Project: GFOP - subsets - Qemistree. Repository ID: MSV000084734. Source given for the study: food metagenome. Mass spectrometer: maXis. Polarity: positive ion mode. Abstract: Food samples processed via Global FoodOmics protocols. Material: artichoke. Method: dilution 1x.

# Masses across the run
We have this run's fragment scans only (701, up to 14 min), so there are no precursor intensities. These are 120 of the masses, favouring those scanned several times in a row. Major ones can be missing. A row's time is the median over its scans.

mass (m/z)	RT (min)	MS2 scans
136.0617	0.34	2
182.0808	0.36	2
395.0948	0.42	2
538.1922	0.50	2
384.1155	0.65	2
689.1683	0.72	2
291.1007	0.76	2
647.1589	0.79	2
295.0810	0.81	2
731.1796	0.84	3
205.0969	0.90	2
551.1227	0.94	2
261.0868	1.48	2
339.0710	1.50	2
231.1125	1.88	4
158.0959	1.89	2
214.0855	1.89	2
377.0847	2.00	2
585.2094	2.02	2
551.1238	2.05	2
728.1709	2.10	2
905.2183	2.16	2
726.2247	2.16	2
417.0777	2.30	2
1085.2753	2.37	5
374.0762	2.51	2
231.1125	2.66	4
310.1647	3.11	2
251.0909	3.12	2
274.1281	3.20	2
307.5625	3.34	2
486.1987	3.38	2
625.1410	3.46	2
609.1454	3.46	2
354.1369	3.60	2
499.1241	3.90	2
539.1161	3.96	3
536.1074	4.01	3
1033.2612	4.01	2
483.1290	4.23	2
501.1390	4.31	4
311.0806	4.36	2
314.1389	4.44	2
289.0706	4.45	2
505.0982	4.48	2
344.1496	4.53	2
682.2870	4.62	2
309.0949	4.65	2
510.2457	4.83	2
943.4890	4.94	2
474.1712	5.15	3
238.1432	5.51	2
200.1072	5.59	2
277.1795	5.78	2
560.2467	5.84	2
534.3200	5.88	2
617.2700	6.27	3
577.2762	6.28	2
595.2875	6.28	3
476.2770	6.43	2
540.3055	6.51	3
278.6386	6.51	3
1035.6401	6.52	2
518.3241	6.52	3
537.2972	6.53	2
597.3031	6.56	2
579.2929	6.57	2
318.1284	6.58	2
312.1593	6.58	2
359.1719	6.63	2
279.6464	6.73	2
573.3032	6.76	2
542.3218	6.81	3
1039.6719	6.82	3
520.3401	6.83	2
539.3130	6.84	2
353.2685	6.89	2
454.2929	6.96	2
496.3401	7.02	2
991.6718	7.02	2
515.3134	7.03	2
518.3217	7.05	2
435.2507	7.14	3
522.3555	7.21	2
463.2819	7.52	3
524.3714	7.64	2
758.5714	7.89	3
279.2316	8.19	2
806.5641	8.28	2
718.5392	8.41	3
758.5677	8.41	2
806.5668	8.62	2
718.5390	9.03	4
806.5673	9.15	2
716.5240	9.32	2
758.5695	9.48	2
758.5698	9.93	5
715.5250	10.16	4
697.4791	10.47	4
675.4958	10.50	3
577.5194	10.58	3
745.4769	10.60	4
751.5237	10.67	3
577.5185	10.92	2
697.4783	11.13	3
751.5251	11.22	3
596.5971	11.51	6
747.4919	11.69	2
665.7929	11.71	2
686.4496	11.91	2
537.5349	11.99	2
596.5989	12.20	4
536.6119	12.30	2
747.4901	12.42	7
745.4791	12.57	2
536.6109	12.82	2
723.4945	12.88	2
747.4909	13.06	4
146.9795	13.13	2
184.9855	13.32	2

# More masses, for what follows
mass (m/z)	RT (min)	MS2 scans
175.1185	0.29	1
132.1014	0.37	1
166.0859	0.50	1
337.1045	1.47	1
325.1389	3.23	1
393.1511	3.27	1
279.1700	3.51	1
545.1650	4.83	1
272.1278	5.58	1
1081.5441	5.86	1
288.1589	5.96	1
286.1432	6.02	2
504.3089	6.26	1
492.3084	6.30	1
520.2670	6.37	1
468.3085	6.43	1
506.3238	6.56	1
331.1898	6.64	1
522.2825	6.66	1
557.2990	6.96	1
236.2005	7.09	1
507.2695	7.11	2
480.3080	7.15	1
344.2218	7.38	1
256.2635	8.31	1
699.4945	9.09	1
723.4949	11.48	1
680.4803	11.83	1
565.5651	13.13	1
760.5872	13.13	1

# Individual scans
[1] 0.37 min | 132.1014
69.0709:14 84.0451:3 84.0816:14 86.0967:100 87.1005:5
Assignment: [M+H]+ of C6H13NO2; probably Isoleucine, CCC(C)C(N)C(=O)O or a near isomer. (p = 0.77). Likely class: Carboxylic acids and derivatives. This scan alone may not settle the call.
Peak formulas, by exact mass: 84.0816 C5H10N+ loss of CH4O2; 86.0967 C5H12N+ loss of CH2O2

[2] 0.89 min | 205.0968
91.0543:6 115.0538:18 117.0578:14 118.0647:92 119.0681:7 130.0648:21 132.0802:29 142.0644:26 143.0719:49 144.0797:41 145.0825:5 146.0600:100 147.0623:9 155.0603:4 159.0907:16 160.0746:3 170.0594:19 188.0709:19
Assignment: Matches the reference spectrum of Tryptophan. Formula C11H12N2O2, ion [M+H]+, structure NC(Cc1c[nH]c2ccccc12)C(=O)O. Compound class: Organoheterocyclic compounds > Indoles and derivatives.
Peak formulas, by exact mass: 91.0543 C7H7+; 115.0538 C9H7+ loss of C2H6N2O2; 117.0578 C8H7N+•; 118.0647 C8H8N+ (piece *c1c[nH]c2ccccc12); 130.0648 C9H8N+ indolylmethyl (quinolinium); 132.0802 C9H10N+ (piece *Cc1c[nH]c2ccccc12); 142.0644 C10H8N+ loss of CH5NO2; 143.0719 C10H9N+•; 144.0797 C10H10N+ loss of CH3NO2; 146.0600 C9H8NO+ loss of C2H5NO; 159.0907 C10H11N2+ tryptophan immonium; 170.0594 C11H8NO+ loss of H2O + NH3; 188.0709 C11H10NO2+ loss of NH3

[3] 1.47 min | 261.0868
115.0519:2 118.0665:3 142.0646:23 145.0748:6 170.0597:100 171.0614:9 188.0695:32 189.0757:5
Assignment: [M+H]+ of C13H12N2O4; best candidate, uncertain: O=C(O)C1Cc2c([nH]c3ccccc23)C(C(=O)O)N1. (p = 0.59).
Peak formulas, by exact mass: 142.0646 C10H8N+; 145.0748 C9H9N2+; 170.0597 C11H8NO+ loss of C2H5NO3; 188.0695 C11H10NO2+ loss of C2H3NO2
Candidates for C13H12N2O4 [M+H]+, with the chance of each: O=C(O)C1Cc2c([nH]c3ccccc23)C(C(=O)O)N1 59%; other 41%

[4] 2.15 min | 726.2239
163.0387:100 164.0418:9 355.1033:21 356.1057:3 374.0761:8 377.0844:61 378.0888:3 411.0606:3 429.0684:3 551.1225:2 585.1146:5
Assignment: [2M+NH4]+ of C16H18O9; best candidate, uncertain: Chlorogenic Acid, O=C(C=Cc1ccc(O)c(O)c1)OC1CC(O)(C(=O)O)CC(O)C1O. Another ion of the same compound would help confirm this. (p = 0.57).
Peak formulas, by exact mass: 163.0387 C9H7O3+; 355.1033 C16H19O9+; 377.0844 C18H17O9+

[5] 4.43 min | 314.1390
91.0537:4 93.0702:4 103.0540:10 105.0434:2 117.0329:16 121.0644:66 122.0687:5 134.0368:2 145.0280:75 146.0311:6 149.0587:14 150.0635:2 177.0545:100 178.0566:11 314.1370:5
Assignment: [M+H]+, C18H19NO4, COc1cc(C=CC(=O)NCCc2ccc(O)cc2)ccc1O, feruloyltyramine [level 2] Isomers are not excluded.
Peak formulas, by exact mass: 91.0537 C7H7+ benzyl/tropylium; 93.0702 C7H9+; 103.0540 C8H7+; 117.0329 C8H5O+; 121.0644 C8H9O+ (piece *CCc1ccc(O)cc1); 145.0280 C9H5O2+; 149.0587 C9H9O2+ (piece *C=Cc1ccc(O)c(OC)c1); 177.0545 C10H9O3+ feruloyl acylium; 314.1370 C18H20NO4+ precursor

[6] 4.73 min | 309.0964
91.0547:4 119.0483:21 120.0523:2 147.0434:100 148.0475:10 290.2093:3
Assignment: [M+H-H2O]+ of C15H18O8; a weak lead is O=C(C=Cc1ccc(O)cc1)OC1C(O)OC(CO)C(O)C1O or something close to it. (p = 0.51). Likely class: Cinnamic acids and derivatives.
Peak formulas, by exact mass: 119.0483 C8H7O+; 147.0434 C9H7O2+

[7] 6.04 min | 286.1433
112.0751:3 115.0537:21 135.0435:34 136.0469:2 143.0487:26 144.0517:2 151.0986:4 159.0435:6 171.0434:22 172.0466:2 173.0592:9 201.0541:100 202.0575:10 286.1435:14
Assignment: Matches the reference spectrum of Piperine. Formula C17H19NO3, ion [M+H]+, structure O=C(C=CC=Cc1ccc2c(c1)OCO2)N1CCCCC1.
Peak formulas, by exact mass: 112.0751 C6H10NO+ (piece *C(=O)N1CCCCC1); 115.0537 C9H7+; 135.0435 C8H7O2+; 143.0487 C10H7O+; 159.0435 C10H7O2+; 171.0434 C11H7O2+; 173.0592 C11H9O2+ (piece *C=CC=Cc1ccc2c(c1)OCO2); 201.0541 C12H9O3+ (piece *C(=O)C=CC=Cc1ccc2c(c1)OCO2); 286.1435 C17H20NO3+ precursor

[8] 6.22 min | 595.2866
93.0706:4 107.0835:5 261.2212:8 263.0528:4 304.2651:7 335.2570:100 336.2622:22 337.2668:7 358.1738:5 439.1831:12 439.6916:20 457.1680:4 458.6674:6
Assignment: Likely the lipid LPI 18:3 (C27H47O12P, [M+H]+). Another ion of the same compound would help confirm this. (p = 0.78).
Peak formulas, by exact mass: 93.0706 C7H9+; 261.2212 C18H29O+; 263.0528 C6H16O9P+; 335.2570 C21H35O3+

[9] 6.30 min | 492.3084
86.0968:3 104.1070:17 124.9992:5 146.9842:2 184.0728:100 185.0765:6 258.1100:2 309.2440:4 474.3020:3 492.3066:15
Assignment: A weak lead: LPC 16:2, C24H46NO7P, [M+H]+. (p = 0.65).
Peak formulas, by exact mass: 104.1070 C5H14NO+; 124.9992 C2H6O4P+; 184.0728 C5H15NO4P+; 492.3066 C24H47NO7P+ precursor

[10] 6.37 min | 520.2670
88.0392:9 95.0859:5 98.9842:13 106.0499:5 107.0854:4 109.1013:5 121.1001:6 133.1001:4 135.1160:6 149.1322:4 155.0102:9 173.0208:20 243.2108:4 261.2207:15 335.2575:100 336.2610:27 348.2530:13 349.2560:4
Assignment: Likely the lipid LPS 18:3 (C24H42NO9P, [M+H]+). (p = 0.76).
Peak formulas, by exact mass: 88.0392 C3H6NO2+; 95.0859 C7H11+; 98.9842 H4O4P+; 106.0499 C3H8NO3+; 109.1013 C8H13+; 121.1001 C9H13+; 135.1160 C10H15+; 155.0102 C3H8O5P+; 173.0208 C3H10O6P+; 243.2108 C18H27+; 261.2207 C18H29O+; 335.2575 C21H35O3+; 348.2530 C21H34NO3+

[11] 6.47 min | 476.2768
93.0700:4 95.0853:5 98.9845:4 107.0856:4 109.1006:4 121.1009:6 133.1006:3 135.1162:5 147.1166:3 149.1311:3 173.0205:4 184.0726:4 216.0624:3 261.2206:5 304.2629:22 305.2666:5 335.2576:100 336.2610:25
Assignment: [M+H]+ of LPE 18:3, C23H42NO7P (rule-based lipid annotation). Double-bond position and branching are not determined.
Peak formulas, by exact mass: 93.0700 C7H9+; 95.0853 C7H11+; 121.1009 C9H13+; 135.1162 C10H15+; 173.0205 C3H10O6P+; 261.2206 C18H29O+; 304.2629 C20H34NO+; 335.2576 C21H35O3+

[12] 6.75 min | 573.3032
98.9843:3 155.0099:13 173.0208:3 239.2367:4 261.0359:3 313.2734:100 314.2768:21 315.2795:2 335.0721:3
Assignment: Likely the lipid LPI 16:0 (C25H49O12P, [M+H]+). (p = 0.90).
Peak formulas, by exact mass: 155.0099 C3H8O5P+; 313.2734 C19H37O3+

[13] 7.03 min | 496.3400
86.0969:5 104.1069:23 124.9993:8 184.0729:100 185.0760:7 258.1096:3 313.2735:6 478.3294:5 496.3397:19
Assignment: Fragments are those of a lysophosphatidylcholine. Mass fits LPC 16:0, C24H50NO7P, as [M+H]+.
Peak formulas, by exact mass: 86.0969 C5H12N+; 104.1069 C5H14NO+; 124.9993 C2H6O4P+; 184.0729 C5H15NO4P+; 313.2735 C19H37O3+; 478.3294 C24H49NO6P+ loss of H2O; 496.3397 C24H51NO7P+ precursor

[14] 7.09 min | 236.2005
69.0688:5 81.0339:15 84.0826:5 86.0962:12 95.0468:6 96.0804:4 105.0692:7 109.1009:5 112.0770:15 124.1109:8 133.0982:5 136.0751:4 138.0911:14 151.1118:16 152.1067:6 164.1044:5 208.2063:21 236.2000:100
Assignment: Likely the lipid FA 10:2 amide of piperidine (C15H25NO, [M+H]+). (p = 0.74).
Peak formulas, by exact mass: 69.0688 C5H9+; 81.0339 C5H5O+; 86.0962 C5H12N+; 96.0804 C6H10N+; 105.0692 C8H9+; 109.1009 C8H13+; 124.1109 C8H14N+; 136.0751 C8H10NO+; 138.0911 C8H12NO+ loss of C7H14; 151.1118 C10H15O+ loss of C5H11N; 152.1067 C9H14NO+ loss of C6H12; 208.2063 C14H26N+ loss of CO; 236.2000 C15H26NO+ precursor

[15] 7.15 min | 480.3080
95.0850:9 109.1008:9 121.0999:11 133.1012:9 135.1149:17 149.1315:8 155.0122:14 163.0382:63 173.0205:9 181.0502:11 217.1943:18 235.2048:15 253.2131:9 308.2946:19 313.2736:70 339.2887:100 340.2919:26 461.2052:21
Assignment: Lipid: LPE 18:1 (C23H46NO7P, [M+H]+).
Peak formulas, by exact mass: 95.0850 C7H11+; 109.1008 C8H13+; 133.1012 C10H13+; 149.1315 C11H17+; 163.0382 C9H7O3+; 173.0205 C3H10O6P+; 217.1943 C16H25+; 235.2048 C16H27O+; 308.2946 C20H38NO+; 313.2736 C19H37O3+; 339.2887 C21H39O3+

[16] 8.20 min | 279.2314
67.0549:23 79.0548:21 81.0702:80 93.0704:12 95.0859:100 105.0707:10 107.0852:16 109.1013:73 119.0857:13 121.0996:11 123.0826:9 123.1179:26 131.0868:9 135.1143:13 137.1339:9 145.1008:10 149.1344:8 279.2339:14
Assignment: Likely the lipid FA 18:3 (C18H30O2, [M+H]+). (p = 0.81).
Peak formulas, by exact mass: 67.0549 C5H7+; 79.0548 C6H7+; 81.0702 C6H9+; 93.0704 C7H9+; 95.0859 C7H11+; 107.0852 C8H11+; 109.1013 C8H13+; 119.0857 C9H11+; 145.1008 C11H13+; 279.2339 C18H31O2+ precursor

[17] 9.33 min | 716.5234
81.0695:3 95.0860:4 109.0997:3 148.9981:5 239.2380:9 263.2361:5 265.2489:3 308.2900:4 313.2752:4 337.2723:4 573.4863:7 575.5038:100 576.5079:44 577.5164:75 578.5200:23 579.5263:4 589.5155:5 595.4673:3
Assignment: Level 3: PE 34:2 | C39H74NO8P | [M+H]+.
Peak formulas, by exact mass: 263.2361 C18H31O+; 337.2723 C21H37O3+; 573.4863 C37H65O4+; 575.5038 C37H67O4+; 577.5164 C37H69O4+; 589.5155 C38H69O4+

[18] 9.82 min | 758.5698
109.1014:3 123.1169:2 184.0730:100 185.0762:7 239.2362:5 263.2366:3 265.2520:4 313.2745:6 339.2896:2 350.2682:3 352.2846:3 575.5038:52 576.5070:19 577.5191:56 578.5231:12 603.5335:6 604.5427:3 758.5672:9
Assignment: PC 34:2, C42H80NO8P, [M+H]+; phosphatidylcholine by its class-specific fragments.
Peak formulas, by exact mass: 184.0730 C5H15NO4P+; 239.2362 C16H31O+; 265.2520 C18H33O+; 313.2745 C19H37O3+; 575.5038 C37H67O4+; 577.5191 C37H69O4+; 603.5335 C39H71O4+; 758.5672 C42H81NO8P+ precursor

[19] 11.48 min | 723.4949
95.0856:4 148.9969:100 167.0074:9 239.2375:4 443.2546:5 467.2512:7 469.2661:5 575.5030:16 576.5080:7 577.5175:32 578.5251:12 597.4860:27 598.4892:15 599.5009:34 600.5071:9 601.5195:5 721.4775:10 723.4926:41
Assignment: [M+Na]+ of C39H73O8P; a weak lead is CCCCCC=CCC=CCCCCCCCC(=O)OCC(COP(=O)(O)OCC)OC(=O)CCCCCCCCCCCCCCC or something close to it. (p = 0.52). Likely class: Glycerophospholipids.
Peak formulas, by exact mass: 148.9969 C2H7NaO4P+; 167.0074 C2H9NaO5P+; 467.2512 C23H41NaO6P+; 469.2661 C23H43NaO6P+; 598.4892 C37H67NaO4+•; 599.5009 C37H68NaO4+; 723.4926 C39H73NaO8P+ precursor

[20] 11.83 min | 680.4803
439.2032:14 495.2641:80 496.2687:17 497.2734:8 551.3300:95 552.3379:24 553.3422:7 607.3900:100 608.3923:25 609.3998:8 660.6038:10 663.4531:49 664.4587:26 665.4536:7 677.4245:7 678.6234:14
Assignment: Likely Tris(2,4-di-tert-butylphenyl)phosphate, CC(C)(C)c1ccc(OP(=O)(Oc2ccc(C(C)(C)C)cc2C(C)(C)C)Oc2ccc(C(C)(C)C)cc2C(C)(C)C)c(C(C)(C)C)c1 (C42H63O4P, [M+NH4]+). (p = 0.80). Likely class: Organic phosphoric acids and derivatives.
Peak formulas, by exact mass: 439.2032 C26H32O4P+; 495.2641 C30H40O4P+; 551.3300 C34H48O4P+; 552.3379 C34H49O4P+•; 607.3900 C38H56O4P+ loss of C4H11N; 663.4531 C42H64O4P+ loss of NH3; 664.4587 C42H65O4P+•
Candidates for C42H63O4P [M+NH4]+, with the chance of each: Tris(2,4-di-tert-butylphenyl)phosphate, CC(C)(C)c1ccc(OP(=O)(Oc2ccc(C(C)(C)C)cc2C(C)(C)C)Oc2ccc(C(C)(C)C)cc2C(C)(C)C)c(C(C)(C)C)c1 80%; other 20%

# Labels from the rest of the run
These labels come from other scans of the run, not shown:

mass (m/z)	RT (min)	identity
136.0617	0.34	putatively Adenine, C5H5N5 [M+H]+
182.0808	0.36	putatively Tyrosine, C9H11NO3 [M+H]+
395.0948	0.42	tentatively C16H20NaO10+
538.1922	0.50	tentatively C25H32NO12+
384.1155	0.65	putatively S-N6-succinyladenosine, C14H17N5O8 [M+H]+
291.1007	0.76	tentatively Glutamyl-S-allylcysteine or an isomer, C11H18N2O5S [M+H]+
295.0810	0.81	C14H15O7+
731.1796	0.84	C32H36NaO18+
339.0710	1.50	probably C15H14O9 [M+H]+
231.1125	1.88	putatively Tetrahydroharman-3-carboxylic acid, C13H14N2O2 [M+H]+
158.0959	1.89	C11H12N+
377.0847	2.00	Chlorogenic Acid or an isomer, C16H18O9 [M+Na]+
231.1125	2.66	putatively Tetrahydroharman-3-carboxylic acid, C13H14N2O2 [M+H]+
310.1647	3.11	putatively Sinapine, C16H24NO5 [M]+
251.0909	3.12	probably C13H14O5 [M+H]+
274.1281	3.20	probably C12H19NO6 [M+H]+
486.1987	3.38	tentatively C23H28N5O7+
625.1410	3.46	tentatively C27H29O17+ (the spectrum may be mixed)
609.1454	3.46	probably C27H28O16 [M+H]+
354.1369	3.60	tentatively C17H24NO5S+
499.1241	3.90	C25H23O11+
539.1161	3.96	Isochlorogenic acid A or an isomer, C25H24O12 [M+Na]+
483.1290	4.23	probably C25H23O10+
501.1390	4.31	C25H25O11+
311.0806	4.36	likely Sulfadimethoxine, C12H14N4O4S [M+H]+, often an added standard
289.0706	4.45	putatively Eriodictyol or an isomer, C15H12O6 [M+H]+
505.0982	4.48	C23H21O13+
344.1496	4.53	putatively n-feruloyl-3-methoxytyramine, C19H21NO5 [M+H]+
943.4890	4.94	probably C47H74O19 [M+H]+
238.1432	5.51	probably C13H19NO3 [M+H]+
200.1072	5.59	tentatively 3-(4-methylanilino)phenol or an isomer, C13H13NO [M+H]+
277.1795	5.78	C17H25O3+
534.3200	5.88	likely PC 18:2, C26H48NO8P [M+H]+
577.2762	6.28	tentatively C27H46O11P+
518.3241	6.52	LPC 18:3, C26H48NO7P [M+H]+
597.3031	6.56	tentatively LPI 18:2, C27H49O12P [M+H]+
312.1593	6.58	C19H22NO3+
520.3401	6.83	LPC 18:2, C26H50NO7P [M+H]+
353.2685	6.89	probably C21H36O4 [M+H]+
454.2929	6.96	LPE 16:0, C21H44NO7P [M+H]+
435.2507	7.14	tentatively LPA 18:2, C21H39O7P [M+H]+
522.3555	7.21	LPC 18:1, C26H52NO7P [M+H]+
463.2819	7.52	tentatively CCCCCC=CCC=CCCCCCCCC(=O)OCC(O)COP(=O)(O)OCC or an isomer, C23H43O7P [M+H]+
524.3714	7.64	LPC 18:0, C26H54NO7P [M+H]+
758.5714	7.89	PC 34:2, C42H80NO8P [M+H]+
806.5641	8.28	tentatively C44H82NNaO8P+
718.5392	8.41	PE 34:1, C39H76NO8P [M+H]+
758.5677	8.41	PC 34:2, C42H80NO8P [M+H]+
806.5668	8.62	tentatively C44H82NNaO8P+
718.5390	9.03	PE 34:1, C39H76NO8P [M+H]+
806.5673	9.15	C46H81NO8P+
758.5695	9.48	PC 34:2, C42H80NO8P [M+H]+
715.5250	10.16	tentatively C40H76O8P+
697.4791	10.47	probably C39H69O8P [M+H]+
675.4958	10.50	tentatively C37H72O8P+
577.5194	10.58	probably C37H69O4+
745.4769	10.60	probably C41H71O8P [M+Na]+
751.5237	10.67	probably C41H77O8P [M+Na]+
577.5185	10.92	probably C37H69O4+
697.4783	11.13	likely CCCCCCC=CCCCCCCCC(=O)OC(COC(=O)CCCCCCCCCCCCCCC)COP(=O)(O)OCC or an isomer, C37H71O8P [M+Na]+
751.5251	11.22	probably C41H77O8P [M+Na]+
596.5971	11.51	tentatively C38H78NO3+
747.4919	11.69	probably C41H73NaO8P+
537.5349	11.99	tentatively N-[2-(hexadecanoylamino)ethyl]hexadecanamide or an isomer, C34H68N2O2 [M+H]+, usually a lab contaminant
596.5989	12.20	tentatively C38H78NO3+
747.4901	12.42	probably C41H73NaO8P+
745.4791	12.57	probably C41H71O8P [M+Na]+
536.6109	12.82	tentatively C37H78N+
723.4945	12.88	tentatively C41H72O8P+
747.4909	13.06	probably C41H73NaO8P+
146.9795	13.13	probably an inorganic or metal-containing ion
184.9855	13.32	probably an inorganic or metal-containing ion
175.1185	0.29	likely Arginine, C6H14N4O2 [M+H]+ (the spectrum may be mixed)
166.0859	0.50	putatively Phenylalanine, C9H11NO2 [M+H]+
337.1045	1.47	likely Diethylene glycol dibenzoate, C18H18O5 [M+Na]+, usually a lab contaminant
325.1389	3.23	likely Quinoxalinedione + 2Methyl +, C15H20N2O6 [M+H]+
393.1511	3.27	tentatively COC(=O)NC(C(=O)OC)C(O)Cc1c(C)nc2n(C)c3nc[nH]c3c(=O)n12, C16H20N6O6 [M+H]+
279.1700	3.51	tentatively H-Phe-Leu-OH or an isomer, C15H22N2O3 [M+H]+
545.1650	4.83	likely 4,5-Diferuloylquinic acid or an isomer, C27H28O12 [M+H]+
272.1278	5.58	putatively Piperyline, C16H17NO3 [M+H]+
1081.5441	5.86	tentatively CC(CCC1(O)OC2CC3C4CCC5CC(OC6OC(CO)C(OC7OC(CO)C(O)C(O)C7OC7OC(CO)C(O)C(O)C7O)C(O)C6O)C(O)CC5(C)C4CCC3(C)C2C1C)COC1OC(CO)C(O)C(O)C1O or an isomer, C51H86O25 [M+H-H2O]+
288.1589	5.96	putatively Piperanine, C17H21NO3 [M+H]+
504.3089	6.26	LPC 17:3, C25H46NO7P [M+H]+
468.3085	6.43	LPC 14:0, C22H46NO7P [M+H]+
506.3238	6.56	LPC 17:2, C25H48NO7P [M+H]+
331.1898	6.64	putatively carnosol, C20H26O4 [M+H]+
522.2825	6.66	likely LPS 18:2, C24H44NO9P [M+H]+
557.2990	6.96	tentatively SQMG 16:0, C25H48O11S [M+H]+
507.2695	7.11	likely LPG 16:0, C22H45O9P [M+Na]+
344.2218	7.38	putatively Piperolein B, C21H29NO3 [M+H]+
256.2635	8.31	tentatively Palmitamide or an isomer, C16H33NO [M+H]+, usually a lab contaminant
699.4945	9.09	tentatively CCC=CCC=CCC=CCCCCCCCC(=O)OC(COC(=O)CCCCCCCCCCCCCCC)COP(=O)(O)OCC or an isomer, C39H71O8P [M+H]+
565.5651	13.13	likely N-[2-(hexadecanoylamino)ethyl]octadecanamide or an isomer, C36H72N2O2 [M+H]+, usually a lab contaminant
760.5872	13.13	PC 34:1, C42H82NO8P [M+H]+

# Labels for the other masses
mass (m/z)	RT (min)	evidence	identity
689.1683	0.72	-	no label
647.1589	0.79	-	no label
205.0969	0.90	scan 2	putatively Tryptophan, C11H12N2O2 [M+H]+
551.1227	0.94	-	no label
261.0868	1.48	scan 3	tentatively O=C(O)C1Cc2c([nH]c3ccccc23)C(C(=O)O)N1, C13H12N2O4 [M+H]+
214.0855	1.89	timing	probably [M+H-NH3]+ of the molecule that gives 231.1125 (putatively Tetrahydroharman-3-carboxylic acid)
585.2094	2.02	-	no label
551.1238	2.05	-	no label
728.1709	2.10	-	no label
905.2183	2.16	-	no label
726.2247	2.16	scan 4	tentatively Chlorogenic Acid, C16H18O9 [2M+NH4]+
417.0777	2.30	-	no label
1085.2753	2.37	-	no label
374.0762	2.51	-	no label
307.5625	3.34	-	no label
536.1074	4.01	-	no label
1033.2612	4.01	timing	probably [2M+H]+ of the molecule that gives 539.1161 (Isochlorogenic acid A or an isomer)
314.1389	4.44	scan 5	putatively feruloyltyramine, C18H19NO4 [M+H]+
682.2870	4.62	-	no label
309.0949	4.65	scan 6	tentatively O=C(C=Cc1ccc(O)cc1)OC1C(O)OC(CO)C(O)C1O or an isomer, C15H18O8 [M+H-H2O]+
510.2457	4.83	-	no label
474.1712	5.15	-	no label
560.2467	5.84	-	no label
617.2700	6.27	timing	probably [M+Na]+ of the molecule that gives 595.2875 (likely LPI 18:3)
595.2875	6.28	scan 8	likely LPI 18:3, C27H47O12P [M+H]+
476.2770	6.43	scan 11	LPE 18:3, C23H42NO7P [M+H]+
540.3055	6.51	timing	probably [M+Na]+ of the molecule that gives 518.3241 (LPC 18:3)
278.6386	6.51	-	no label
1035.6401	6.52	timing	probably [2M+H]+ of the molecule that gives 518.3241 (LPC 18:3)
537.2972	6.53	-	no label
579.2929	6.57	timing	probably [M+H-H2O]+ of the molecule that gives 597.3031 (tentatively LPI 18:2)
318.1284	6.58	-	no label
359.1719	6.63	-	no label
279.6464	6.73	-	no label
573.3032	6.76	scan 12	likely LPI 16:0, C25H49O12P [M+H]+
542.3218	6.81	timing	probably [M+Na]+ of the molecule that gives 520.3401 (LPC 18:2)
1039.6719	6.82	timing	probably [2M+H]+ of the molecule that gives 520.3401 (LPC 18:2)
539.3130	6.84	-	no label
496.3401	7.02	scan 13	LPC 16:0, C24H50NO7P [M+H]+
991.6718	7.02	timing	probably [2M+H]+ of the molecule that gives 496.3401 (LPC 16:0)
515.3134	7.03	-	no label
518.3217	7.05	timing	probably [M+Na]+ of the molecule that gives 496.3401 (LPC 16:0)
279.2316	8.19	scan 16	likely FA 18:3, C18H30O2 [M+H]+
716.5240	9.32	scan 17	PE 34:2, C39H74NO8P [M+H]+
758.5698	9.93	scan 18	PC 34:2, C42H80NO8P [M+H]+
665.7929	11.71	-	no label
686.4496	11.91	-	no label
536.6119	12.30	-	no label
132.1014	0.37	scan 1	likely Isoleucine or an isomer, C6H13NO2 [M+H]+
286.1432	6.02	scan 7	putatively Piperine, C17H19NO3 [M+H]+
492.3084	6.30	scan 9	tentatively LPC 16:2, C24H46NO7P [M+H]+
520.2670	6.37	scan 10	likely LPS 18:3, C24H42NO9P [M+H]+
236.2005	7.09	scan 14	likely FA 10:2 amide of piperidine, C15H25NO [M+H]+
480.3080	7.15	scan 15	LPE 18:1, C23H46NO7P [M+H]+
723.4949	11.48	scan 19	tentatively CCCCCC=CCC=CCCCCCCCC(=O)OCC(COP(=O)(O)OCC)OC(=O)CCCCCCCCCCCCCCC or an isomer, C39H73O8P [M+Na]+
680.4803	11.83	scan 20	likely Tris(2,4-di-tert-butylphenyl)phosphate, C42H63O4P [M+NH4]+, usually a lab contaminant

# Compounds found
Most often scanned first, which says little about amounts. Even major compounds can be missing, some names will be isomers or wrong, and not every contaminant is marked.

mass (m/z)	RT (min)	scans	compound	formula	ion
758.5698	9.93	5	PC 34:2	C42H80NO8P	[M+H]+
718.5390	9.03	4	PE 34:1	C39H76NO8P	[M+H]+
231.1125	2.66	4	putatively Tetrahydroharman-3-carboxylic acid	C13H14N2O2	[M+H]+
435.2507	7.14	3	tentatively LPA 18:2	C21H39O7P	[M+H]+
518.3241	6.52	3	LPC 18:3	C26H48NO7P	[M+H]+
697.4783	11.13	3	likely CCCCCCC=CCCCCCCCC(=O)OC(COC(=O)CCCCCCCCCCCCCCC)COP(=O)(O)OCC or an isomer	C37H71O8P	[M+Na]+
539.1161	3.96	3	Isochlorogenic acid A or an isomer	C25H24O12	[M+Na]+
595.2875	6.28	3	likely LPI 18:3	C27H47O12P	[M+H]+
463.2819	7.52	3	tentatively CCCCCC=CCC=CCCCCCCCC(=O)OCC(O)COP(=O)(O)OCC or an isomer	C23H43O7P	[M+H]+
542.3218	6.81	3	LPC 18:2	C26H50NO7P	probably [M+Na]+
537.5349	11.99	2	tentatively N-[2-(hexadecanoylamino)ethyl]hexadecanamide or an isomer, usually a lab contaminant	C34H68N2O2	[M+H]+
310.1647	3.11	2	putatively Sinapine	C16H24NO5	[M]+
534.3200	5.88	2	likely PC 18:2	C26H48NO8P	[M+H]+
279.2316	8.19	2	likely FA 18:3	C18H30O2	[M+H]+
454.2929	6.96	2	LPE 16:0	C21H44NO7P	[M+H]+
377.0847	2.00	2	Chlorogenic Acid or an isomer	C16H18O9	[M+Na]+
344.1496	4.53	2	putatively n-feruloyl-3-methoxytyramine	C19H21NO5	[M+H]+
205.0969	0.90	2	putatively Tryptophan	C11H12N2O2	[M+H]+
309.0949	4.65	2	tentatively O=C(C=Cc1ccc(O)cc1)OC1C(O)OC(CO)C(O)C1O or an isomer	C15H18O8	[M+H-H2O]+
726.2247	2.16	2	tentatively Chlorogenic Acid	C16H18O9	[2M+NH4]+
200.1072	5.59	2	tentatively 3-(4-methylanilino)phenol or an isomer	C13H13NO	[M+H]+
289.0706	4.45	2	putatively Eriodictyol or an isomer	C15H12O6	[M+H]+
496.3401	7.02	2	LPC 16:0	C24H50NO7P	[M+H]+
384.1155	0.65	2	putatively S-N6-succinyladenosine	C14H17N5O8	[M+H]+
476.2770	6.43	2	LPE 18:3	C23H42NO7P	[M+H]+
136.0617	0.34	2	putatively Adenine	C5H5N5	[M+H]+
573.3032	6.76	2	likely LPI 16:0	C25H49O12P	[M+H]+
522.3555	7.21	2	LPC 18:1	C26H52NO7P	[M+H]+
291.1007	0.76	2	tentatively Glutamyl-S-allylcysteine or an isomer	C11H18N2O5S	[M+H]+
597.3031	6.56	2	tentatively LPI 18:2	C27H49O12P	[M+H]+
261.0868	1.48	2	tentatively O=C(O)C1Cc2c([nH]c3ccccc23)C(C(=O)O)N1	C13H12N2O4	[M+H]+
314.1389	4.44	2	putatively feruloyltyramine	C18H19NO4	[M+H]+
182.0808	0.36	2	putatively Tyrosine	C9H11NO3	[M+H]+
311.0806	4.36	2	likely Sulfadimethoxine, often an added standard	C12H14N4O4S	[M+H]+
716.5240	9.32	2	PE 34:2	C39H74NO8P	[M+H]+
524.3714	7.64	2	LPC 18:0	C26H54NO7P	[M+H]+
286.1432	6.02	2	putatively Piperine	C17H19NO3	[M+H]+
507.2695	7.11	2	likely LPG 16:0	C22H45O9P	[M+Na]+
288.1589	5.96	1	putatively Piperanine	C17H21NO3	[M+H]+
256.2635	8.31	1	tentatively Palmitamide or an isomer, usually a lab contaminant	C16H33NO	[M+H]+
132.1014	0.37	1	likely Isoleucine or an isomer	C6H13NO2	[M+H]+
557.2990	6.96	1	tentatively SQMG 16:0	C25H48O11S	[M+H]+
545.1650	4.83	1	likely 4,5-Diferuloylquinic acid or an isomer	C27H28O12	[M+H]+
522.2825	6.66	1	likely LPS 18:2	C24H44NO9P	[M+H]+
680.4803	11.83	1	likely Tris(2,4-di-tert-butylphenyl)phosphate, usually a lab contaminant	C42H63O4P	[M+NH4]+
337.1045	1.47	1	likely Diethylene glycol dibenzoate, usually a lab contaminant	C18H18O5	[M+Na]+
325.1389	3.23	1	likely Quinoxalinedione + 2Methyl +	C15H20N2O6	[M+H]+
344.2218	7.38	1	putatively Piperolein B	C21H29NO3	[M+H]+
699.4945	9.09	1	tentatively CCC=CCC=CCC=CCCCCCCCC(=O)OC(COC(=O)CCCCCCCCCCCCCCC)COP(=O)(O)OCC or an isomer	C39H71O8P	[M+H]+
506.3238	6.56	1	LPC 17:2	C25H48NO7P	[M+H]+
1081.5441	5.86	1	tentatively CC(CCC1(O)OC2CC3C4CCC5CC(OC6OC(CO)C(OC7OC(CO)C(O)C(O)C7OC7OC(CO)C(O)C(O)C7O)C(O)C6O)C(O)CC5(C)C4CCC3(C)C2C1C)COC1OC(CO)C(O)C(O)C1O or an isomer	C51H86O25	[M+H-H2O]+
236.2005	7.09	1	likely FA 10:2 amide of piperidine	C15H25NO	[M+H]+
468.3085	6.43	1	LPC 14:0	C22H46NO7P	[M+H]+
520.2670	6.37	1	likely LPS 18:3	C24H42NO9P	[M+H]+
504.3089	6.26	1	LPC 17:3	C25H46NO7P	[M+H]+
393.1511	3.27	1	tentatively COC(=O)NC(C(=O)OC)C(O)Cc1c(C)nc2n(C)c3nc[nH]c3c(=O)n12	C16H20N6O6	[M+H]+
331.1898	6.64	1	putatively carnosol	C20H26O4	[M+H]+
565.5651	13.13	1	likely N-[2-(hexadecanoylamino)ethyl]octadecanamide or an isomer, usually a lab contaminant	C36H72N2O2	[M+H]+
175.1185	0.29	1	likely Arginine (the spectrum may be mixed)	C6H14N4O2	[M+H]+
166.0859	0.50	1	putatively Phenylalanine	C9H11NO2	[M+H]+
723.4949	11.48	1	tentatively CCCCCC=CCC=CCCCCCCCC(=O)OCC(COP(=O)(O)OCC)OC(=O)CCCCCCCCCCCCCCC or an isomer	C39H73O8P	[M+Na]+
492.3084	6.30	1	tentatively LPC 16:2	C24H46NO7P	[M+H]+
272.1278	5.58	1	putatively Piperyline	C16H17NO3	[M+H]+
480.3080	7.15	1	LPE 18:1	C23H46NO7P	[M+H]+
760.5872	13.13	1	PC 34:1	C42H82NO8P	[M+H]+
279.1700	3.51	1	tentatively H-Phe-Leu-OH or an isomer	C15H22N2O3	[M+H]+